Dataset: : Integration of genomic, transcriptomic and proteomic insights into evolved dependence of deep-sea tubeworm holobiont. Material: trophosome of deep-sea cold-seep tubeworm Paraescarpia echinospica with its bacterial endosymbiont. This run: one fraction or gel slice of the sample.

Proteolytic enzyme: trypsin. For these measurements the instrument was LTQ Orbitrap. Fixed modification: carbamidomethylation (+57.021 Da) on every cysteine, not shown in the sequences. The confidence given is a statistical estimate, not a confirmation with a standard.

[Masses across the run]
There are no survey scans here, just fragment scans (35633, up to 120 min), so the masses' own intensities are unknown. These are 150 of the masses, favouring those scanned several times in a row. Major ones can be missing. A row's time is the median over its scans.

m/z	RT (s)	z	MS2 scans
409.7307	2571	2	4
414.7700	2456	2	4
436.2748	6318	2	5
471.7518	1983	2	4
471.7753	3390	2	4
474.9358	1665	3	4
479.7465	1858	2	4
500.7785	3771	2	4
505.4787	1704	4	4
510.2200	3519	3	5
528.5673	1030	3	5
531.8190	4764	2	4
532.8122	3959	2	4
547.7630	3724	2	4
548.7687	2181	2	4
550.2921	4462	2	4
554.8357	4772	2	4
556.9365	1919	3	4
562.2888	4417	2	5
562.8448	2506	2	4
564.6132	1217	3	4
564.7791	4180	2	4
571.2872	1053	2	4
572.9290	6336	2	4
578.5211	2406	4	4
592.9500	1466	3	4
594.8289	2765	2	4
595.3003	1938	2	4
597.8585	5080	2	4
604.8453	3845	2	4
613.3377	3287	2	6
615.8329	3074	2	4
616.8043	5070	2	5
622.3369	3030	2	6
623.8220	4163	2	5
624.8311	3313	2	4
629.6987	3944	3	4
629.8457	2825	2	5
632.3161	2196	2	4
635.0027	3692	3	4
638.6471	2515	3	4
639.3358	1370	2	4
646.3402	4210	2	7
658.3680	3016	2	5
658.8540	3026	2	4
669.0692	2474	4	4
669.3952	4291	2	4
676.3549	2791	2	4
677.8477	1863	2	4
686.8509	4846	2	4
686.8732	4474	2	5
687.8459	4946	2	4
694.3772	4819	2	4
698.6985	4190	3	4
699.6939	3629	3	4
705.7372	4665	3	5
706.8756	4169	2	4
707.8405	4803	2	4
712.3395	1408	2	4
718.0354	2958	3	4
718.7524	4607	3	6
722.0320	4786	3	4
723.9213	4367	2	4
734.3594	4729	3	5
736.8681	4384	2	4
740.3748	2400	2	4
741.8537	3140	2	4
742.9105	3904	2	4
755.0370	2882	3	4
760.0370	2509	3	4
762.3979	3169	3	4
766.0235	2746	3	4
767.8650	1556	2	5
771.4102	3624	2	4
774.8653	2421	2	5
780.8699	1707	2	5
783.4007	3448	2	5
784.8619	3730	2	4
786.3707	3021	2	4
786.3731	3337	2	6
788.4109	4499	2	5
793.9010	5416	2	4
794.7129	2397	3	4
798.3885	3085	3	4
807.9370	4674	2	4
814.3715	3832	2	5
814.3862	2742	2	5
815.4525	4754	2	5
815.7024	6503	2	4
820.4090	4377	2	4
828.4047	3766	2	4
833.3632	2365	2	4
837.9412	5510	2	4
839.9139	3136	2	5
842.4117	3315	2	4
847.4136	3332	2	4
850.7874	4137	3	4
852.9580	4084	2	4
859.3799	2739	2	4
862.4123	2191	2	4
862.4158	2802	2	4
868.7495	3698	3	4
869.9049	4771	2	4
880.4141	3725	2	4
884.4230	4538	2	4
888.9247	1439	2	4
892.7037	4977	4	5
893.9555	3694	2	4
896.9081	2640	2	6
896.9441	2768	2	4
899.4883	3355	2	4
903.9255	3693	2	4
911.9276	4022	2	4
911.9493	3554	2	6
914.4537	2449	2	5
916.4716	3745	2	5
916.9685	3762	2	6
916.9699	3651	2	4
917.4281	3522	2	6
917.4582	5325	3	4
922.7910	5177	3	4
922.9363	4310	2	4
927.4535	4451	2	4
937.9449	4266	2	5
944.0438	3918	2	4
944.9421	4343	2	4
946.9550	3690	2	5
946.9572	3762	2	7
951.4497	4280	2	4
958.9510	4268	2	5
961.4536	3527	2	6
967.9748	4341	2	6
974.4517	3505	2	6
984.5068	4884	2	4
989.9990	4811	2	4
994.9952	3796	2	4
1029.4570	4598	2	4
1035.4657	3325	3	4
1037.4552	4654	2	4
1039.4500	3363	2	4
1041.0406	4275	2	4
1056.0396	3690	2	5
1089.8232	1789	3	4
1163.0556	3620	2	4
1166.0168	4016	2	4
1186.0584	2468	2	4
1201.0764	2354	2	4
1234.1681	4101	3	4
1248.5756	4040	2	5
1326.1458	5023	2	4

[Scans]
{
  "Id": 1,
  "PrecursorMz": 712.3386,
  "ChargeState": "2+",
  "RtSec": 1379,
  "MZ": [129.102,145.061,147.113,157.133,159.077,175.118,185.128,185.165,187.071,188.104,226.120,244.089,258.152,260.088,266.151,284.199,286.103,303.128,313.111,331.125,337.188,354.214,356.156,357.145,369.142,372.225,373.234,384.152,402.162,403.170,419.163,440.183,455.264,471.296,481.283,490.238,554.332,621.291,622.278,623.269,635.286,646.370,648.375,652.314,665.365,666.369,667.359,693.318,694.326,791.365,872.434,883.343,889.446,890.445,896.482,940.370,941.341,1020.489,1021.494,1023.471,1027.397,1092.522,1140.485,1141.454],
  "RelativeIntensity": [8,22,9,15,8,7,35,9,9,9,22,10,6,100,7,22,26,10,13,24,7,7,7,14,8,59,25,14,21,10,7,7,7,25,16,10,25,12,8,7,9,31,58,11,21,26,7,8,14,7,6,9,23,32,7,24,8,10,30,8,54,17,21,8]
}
Labelled peaks:
- y1, 147.11
- y8, 883.34
- y9, 940.37
- y10, 1027.40
- y11, 1140.49
- b2, 185.13
- b3, 284.20
- y1-H2O, 129.10
- a2, 157.13
Possible sequences:
- ALVISGGCCGSQSK (probable, 90%)

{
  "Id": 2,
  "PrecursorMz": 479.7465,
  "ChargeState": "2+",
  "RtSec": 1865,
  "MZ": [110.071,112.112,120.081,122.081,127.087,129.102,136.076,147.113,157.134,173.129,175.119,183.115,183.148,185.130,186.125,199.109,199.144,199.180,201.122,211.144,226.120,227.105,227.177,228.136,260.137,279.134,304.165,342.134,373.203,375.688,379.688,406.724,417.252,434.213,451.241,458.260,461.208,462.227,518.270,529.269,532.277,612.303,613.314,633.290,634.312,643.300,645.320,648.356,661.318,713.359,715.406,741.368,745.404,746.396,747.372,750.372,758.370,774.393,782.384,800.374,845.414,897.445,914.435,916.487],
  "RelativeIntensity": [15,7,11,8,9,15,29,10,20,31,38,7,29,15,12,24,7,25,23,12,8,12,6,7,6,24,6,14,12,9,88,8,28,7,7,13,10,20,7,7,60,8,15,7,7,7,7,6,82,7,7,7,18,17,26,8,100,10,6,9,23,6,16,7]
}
Labelled peaks:
- y1, 175.12
- y2, 304.17
- y3, 417.25
- y4, 532.28
- y5, 661.32
- y6, 758.37
- y6^2, 379.69
- y7, 845.41
- b2, 201.12
- y5-H2O, 643.30
- b2-H2O, 183.12
- a2, 173.13
- PE-CO internal, 199.11
- PE internal, 227.11
Possible sequences:
- LSPEDIER (secure, 99%)

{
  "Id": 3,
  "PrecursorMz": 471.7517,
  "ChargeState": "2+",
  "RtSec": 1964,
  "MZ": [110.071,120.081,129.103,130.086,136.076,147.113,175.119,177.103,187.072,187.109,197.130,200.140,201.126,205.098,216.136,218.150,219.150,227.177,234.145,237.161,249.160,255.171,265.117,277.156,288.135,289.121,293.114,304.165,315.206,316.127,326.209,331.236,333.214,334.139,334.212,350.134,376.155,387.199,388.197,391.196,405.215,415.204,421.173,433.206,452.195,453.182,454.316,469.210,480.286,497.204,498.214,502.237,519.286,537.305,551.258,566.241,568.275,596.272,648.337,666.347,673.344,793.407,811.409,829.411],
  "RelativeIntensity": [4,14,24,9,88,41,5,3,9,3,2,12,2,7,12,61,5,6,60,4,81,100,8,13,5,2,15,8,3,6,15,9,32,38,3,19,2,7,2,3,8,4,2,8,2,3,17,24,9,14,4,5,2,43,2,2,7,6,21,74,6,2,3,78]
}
Labelled peaks:
- y1, 147.11
- y2, 234.15
- y3, 333.21
- y4, 480.29
- y5, 537.31
- y6, 666.35
- y7, 829.41
- b2, 277.16
- y1-H2O, 129.10
- y1-NH3, 130.09
- y2-H2O, 216.14
- y3-H2O, 315.21
- y6-H2O, 648.34
- a2, 249.16
- GF-CO internal, 177.10
- EG internal, 187.07
- VS internal, 187.11
- GF internal, 205.10
- YE-CO internal, 265.12
- YE internal, 293.11
- GFV internal, 304.17
- EGF-H2O internal, 316.13
- EGF internal, 334.14
- YEG internal, 350.13
- GFVS internal, 391.20
- EGFV internal, 433.21
- YEGF internal, 497.20
- imm F, 120.08
- imm Y, 136.08
Possible sequences:
- IYEGFVSK (secure, 99%)

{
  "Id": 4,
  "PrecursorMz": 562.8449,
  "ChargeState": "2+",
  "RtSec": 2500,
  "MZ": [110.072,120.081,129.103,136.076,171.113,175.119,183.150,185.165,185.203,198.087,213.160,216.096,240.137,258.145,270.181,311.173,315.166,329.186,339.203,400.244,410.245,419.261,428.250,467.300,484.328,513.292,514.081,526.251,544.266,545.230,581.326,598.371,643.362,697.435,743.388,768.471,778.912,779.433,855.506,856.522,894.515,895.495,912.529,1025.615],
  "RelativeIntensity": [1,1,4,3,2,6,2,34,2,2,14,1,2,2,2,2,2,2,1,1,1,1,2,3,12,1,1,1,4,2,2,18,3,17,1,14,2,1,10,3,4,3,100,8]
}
Labelled peaks:
- y1, 175.12
- y4, 484.33
- y5, 598.37
- y6, 697.44
- y7, 768.47
- y8, 855.51
- y9, 912.53
- y10, 1025.62
- b2, 213.16
- b3, 270.18
- b5, 428.25
- y4-NH3, 467.30
- y9-H2O, 894.52
- y9-NH3, 895.50
- b4-H2O, 339.20
- b5-H2O, 410.25
- a2, 185.17
- LG internal, 171.11
- GSA-H2O internal, 198.09
- GSA internal, 216.10
- LGS-H2O internal, 240.14
- LGS internal, 258.15
- VNP internal, 311.17
- GSAV internal, 315.17
Possible sequences:
- VLGSAVNPVLR (secure, 99%)

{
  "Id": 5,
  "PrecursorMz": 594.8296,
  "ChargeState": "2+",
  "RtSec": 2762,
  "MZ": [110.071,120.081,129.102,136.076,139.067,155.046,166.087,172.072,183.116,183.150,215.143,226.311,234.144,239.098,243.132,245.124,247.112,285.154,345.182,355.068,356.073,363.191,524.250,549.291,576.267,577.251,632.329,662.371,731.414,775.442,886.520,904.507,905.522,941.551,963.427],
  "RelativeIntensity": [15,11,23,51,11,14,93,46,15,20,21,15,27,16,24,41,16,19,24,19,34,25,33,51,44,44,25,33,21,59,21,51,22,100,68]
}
Labelled peaks:
- y2, 234.14
- y3, 363.19
- y5, 549.29
- y6, 662.37
- y7, 775.44
- y8, 904.51
- b2, 172.07
- b3, 285.15
- y1-H2O, 129.10
- y3-H2O, 345.18
- b2-NH3, 155.05
Possible sequences:
- GNIEILSVESK (secure, 99%)

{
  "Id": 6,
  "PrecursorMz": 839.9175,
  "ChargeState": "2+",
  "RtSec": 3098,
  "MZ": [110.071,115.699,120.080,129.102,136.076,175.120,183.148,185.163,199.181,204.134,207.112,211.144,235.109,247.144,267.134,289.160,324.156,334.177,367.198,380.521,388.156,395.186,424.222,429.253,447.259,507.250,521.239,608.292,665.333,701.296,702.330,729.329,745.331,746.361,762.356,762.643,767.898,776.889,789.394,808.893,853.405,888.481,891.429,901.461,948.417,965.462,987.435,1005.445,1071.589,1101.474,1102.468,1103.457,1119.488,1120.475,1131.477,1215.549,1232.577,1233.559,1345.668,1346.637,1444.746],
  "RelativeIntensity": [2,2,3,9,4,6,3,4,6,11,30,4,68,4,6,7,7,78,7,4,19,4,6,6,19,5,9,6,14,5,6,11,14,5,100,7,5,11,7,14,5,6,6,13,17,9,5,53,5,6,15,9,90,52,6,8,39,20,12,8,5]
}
Labelled peaks:
- y1, 175.12
- y5, 608.29
- y7, 762.36
- y9, 948.42
- y10, 1005.45
- y11, 1119.49
- y12, 1232.58
- y13, 1345.67
- y14, 1444.75
- b2, 235.11
- b3, 334.18
- b4, 447.26
- y7-NH3, 745.33
- y10-H2O, 987.44
- y11-H2O, 1101.47
- y11-NH3, 1102.47
- y12-NH3, 1215.55
- b4-H2O, 429.25
- a2, 207.11
- FV internal, 247.14
- imm F, 120.08
Possible sequences:
- SFVLINGGEPGTTCAR (secure, 99%)

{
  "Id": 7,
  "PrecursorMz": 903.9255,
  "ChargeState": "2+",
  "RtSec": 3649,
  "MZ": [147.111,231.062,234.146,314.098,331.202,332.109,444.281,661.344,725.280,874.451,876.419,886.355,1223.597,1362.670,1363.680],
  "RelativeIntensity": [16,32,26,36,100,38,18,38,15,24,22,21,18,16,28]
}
Labelled peaks:
- y1, 147.11
- y2, 234.15
- y3, 331.20
- y4, 444.28
- y6, 661.34
- y8, 874.45
- y13, 1362.67
- b2, 231.06
- b3, 332.11
- b3-H2O, 314.10
Possible sequences:
- DDTLGGTCLNVGCIPSK (secure, 99%)

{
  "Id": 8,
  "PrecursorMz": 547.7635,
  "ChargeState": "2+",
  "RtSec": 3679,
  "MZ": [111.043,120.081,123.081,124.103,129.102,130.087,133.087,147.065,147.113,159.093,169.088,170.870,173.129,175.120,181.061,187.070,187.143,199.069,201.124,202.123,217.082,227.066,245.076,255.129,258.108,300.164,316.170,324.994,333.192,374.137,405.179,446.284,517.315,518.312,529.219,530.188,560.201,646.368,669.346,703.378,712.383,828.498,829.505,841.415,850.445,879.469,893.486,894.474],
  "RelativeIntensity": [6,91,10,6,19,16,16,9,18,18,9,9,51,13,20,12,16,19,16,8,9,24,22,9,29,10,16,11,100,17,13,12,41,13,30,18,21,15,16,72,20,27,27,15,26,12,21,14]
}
Labelled peaks:
- y1, 147.11
- y2, 333.19
- y3, 446.28
- y4, 517.32
- y6, 703.38
- y7, 850.45
- b2, 245.08
- y1-H2O, 129.10
- y1-NH3, 130.09
- y2-NH3, 316.17
- b2-H2O, 227.07
- b3-H2O, 374.14
- b5-H2O, 560.20
- a2, 217.08
- GE internal, 187.07
- GEA internal, 258.11
- FGEA internal, 405.18
- imm F, 120.08
- imm W, 159.09
Possible sequences:
- EDFGEAIWK (secure, 99%)

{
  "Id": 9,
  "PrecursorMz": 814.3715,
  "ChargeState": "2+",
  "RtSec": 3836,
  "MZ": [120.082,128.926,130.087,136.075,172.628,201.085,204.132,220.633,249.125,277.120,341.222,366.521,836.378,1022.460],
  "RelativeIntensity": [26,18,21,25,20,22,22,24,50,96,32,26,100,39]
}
Labelled peaks:
- y2, 204.13
- y7, 836.38
- y8, 1022.46
- b2, 277.12
- y1-NH3, 130.09
- a2, 249.13
- imm F, 120.08
- imm Y, 136.08
Possible sequences:
- FEVTEWPQEDYGK (probable, 90%)

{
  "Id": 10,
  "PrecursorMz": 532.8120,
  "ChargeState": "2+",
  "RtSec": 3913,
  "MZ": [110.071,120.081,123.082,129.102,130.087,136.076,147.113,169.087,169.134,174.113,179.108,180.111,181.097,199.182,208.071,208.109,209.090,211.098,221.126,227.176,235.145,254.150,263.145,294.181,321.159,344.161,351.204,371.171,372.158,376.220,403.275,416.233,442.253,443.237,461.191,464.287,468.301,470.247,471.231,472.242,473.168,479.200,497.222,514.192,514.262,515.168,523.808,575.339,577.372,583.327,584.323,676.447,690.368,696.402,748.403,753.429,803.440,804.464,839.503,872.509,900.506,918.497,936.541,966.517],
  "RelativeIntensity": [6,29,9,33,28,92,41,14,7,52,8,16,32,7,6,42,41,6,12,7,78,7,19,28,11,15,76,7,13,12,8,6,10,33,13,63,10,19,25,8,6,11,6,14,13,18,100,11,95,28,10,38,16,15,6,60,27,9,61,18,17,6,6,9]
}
Labelled peaks:
- y1, 147.11
- y2, 294.18
- y3, 351.20
- y4, 464.29
- y5, 577.37
- y6, 676.45
- y7, 839.50
- b8, 918.50
- y1-H2O, 129.10
- y1-NH3, 130.09
- b2-H2O, 208.11
- b2-NH3, 209.09
- b3-H2O, 371.17
- b3-NH3, 372.16
- b4-H2O, 470.25
- b4-NH3, 471.23
- b5-H2O, 583.33
- b6-H2O, 696.40
- b7-H2O, 753.43
- b8-H2O, 900.51
- prec-H2O^2, 523.81
- LL-CO internal, 199.18
- LL internal, 227.18
- YVL internal, 376.22
- imm F, 120.08
- imm Y, 136.08
Possible sequences:
- QPYVLLGFK (secure, 99%)

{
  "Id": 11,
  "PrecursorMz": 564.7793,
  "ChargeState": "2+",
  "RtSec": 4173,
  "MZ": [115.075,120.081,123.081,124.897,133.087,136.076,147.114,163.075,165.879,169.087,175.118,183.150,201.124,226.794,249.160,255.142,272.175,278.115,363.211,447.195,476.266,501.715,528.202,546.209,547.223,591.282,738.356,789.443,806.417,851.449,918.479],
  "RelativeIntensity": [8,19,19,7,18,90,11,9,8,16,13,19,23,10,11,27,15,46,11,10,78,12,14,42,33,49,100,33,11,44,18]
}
Labelled peaks:
- y1, 175.12
- y2, 272.18
- y4, 476.27
- y5, 591.28
- y6, 738.36
- y7, 851.45
- b3, 278.12
- y2-NH3, 255.14
- imm F, 120.08
- imm Y, 136.08
Possible sequences:
- GGYLFDGFPR (secure, 99%)

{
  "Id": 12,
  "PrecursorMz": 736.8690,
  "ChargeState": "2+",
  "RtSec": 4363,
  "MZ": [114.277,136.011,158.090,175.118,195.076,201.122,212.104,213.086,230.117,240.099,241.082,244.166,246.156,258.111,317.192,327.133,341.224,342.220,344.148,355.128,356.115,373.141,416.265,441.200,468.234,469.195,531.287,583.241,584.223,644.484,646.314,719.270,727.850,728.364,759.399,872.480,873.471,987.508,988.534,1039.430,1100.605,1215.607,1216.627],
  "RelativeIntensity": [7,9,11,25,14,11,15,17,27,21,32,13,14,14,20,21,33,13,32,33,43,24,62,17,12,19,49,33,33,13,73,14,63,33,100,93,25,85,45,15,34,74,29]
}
Labelled peaks:
- y1, 175.12
- y2, 246.16
- y3, 317.19
- y4, 416.27
- y5, 531.29
- y6, 646.31
- y7, 759.40
- y8, 872.48
- y9, 987.51
- y10, 1100.61
- y11, 1215.61
- b2, 258.11
- b3, 373.14
- y1-NH3, 158.09
- b2-H2O, 240.10
- b2-NH3, 241.08
- b3-H2O, 355.13
- b4-NH3, 469.20
- b5-H2O, 583.24
- b5-NH3, 584.22
- a2, 230.12
- prec-H2O^2, 727.85
Possible sequences:
- QEDLDLLN(deam)DVAAR (secure, 99%)

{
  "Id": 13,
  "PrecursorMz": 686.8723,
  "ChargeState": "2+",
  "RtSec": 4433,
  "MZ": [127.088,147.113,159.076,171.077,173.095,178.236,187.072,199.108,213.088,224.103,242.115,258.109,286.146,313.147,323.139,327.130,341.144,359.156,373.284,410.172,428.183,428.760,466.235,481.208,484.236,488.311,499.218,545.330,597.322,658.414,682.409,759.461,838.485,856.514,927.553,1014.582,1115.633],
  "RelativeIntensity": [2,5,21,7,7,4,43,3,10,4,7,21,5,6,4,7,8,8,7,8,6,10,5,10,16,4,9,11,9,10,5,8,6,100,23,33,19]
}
Labelled peaks:
- y1, 147.11
- y3, 373.28
- y4, 488.31
- y5, 545.33
- y6, 658.41
- y7, 759.46
- y8, 856.51
- y8^2, 428.76
- y9, 927.55
- y10, 1014.58
- y11, 1115.63
- b2, 187.07
- b3, 258.11
- b4, 359.16
- b4-H2O, 341.14
- b5-H2O, 428.18
- b6-H2O, 499.22
- a2, 159.08
- PT internal, 199.11
- PTLGDL internal, 597.32
Possible sequences:
- DAATSAPTLGDLLK (secure, 99%)

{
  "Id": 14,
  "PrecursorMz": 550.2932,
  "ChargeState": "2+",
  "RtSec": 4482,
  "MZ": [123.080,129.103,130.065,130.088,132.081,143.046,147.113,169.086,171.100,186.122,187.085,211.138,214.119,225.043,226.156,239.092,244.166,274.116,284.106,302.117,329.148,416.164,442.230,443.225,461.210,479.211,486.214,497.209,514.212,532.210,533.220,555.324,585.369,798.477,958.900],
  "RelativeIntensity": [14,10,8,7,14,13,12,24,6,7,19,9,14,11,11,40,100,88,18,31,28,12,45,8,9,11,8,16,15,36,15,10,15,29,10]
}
Labelled peaks:
- y1, 147.11
- y2, 244.17
- y5, 585.37
- y7, 798.48
- b2, 302.12
- b3, 416.16
- y1-H2O, 129.10
- y1-NH3, 130.09
- y2-H2O, 226.16
- b2-H2O, 284.11
- b4-H2O, 497.21
- a2, 274.12
- NV internal, 214.12
- NVD internal, 329.15
- NVDL internal, 442.23
Possible sequences:
- DWNVDLIPK (secure, 99%)

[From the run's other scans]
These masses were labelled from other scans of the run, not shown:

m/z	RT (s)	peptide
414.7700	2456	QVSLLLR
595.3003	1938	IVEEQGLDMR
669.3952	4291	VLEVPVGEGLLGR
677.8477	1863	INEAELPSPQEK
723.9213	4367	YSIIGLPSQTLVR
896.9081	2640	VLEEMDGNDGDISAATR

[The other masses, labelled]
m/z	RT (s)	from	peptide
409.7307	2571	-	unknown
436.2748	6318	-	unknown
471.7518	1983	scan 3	IYEGFVSK
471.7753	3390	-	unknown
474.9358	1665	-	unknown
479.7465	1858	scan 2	LSPEDIER
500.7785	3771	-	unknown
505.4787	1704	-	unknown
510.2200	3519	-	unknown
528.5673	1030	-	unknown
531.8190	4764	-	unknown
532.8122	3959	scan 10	QPYVLLGFK
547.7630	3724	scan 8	EDFGEAIWK
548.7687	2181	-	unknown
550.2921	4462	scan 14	DWNVDLIPK
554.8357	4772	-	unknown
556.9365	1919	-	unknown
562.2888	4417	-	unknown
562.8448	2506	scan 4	VLGSAVNPVLR
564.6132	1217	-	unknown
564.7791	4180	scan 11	GGYLFDGFPR
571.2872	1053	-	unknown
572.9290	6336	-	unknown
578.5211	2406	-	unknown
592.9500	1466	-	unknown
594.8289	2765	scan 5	GNIEILSVESK
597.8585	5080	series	likely a PEG-type polymer or detergent, in a series 44.026 Da apart in neutral mass
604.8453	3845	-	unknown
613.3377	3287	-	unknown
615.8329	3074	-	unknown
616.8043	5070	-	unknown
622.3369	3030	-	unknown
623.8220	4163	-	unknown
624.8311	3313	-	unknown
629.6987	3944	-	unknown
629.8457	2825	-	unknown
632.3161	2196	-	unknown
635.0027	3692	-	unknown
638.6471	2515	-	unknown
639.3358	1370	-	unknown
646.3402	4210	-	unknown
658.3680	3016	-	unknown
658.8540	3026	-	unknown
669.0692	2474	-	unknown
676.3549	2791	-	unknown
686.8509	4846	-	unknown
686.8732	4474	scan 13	DAATSAPTLGDLLK
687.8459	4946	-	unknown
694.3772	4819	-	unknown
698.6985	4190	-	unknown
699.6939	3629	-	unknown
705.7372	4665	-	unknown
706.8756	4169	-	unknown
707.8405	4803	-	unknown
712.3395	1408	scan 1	ALVISGGCCGSQSK
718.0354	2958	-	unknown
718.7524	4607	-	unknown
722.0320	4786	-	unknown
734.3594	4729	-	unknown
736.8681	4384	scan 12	QEDLDLLN(deam)DVAAR
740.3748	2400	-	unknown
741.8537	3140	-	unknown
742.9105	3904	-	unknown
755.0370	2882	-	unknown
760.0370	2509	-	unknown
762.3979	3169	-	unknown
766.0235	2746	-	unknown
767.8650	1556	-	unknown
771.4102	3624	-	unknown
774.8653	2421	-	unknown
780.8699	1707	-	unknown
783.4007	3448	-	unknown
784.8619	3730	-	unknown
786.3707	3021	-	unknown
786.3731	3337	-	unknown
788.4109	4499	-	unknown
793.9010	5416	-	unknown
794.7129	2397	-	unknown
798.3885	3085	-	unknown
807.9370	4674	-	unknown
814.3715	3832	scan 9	FEVTEWPQEDYGK
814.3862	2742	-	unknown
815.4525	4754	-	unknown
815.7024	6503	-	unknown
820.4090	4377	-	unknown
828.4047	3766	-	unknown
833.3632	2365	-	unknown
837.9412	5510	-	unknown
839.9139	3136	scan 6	SFVLINGGEPGTTCAR
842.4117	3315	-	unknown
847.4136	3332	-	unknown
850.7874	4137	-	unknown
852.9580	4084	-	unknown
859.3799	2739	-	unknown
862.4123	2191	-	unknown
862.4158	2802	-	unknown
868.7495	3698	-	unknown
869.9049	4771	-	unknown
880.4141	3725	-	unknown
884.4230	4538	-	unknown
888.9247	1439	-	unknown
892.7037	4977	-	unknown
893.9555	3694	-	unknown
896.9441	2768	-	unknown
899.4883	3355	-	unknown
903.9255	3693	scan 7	DDTLGGTCLNVGCIPSK
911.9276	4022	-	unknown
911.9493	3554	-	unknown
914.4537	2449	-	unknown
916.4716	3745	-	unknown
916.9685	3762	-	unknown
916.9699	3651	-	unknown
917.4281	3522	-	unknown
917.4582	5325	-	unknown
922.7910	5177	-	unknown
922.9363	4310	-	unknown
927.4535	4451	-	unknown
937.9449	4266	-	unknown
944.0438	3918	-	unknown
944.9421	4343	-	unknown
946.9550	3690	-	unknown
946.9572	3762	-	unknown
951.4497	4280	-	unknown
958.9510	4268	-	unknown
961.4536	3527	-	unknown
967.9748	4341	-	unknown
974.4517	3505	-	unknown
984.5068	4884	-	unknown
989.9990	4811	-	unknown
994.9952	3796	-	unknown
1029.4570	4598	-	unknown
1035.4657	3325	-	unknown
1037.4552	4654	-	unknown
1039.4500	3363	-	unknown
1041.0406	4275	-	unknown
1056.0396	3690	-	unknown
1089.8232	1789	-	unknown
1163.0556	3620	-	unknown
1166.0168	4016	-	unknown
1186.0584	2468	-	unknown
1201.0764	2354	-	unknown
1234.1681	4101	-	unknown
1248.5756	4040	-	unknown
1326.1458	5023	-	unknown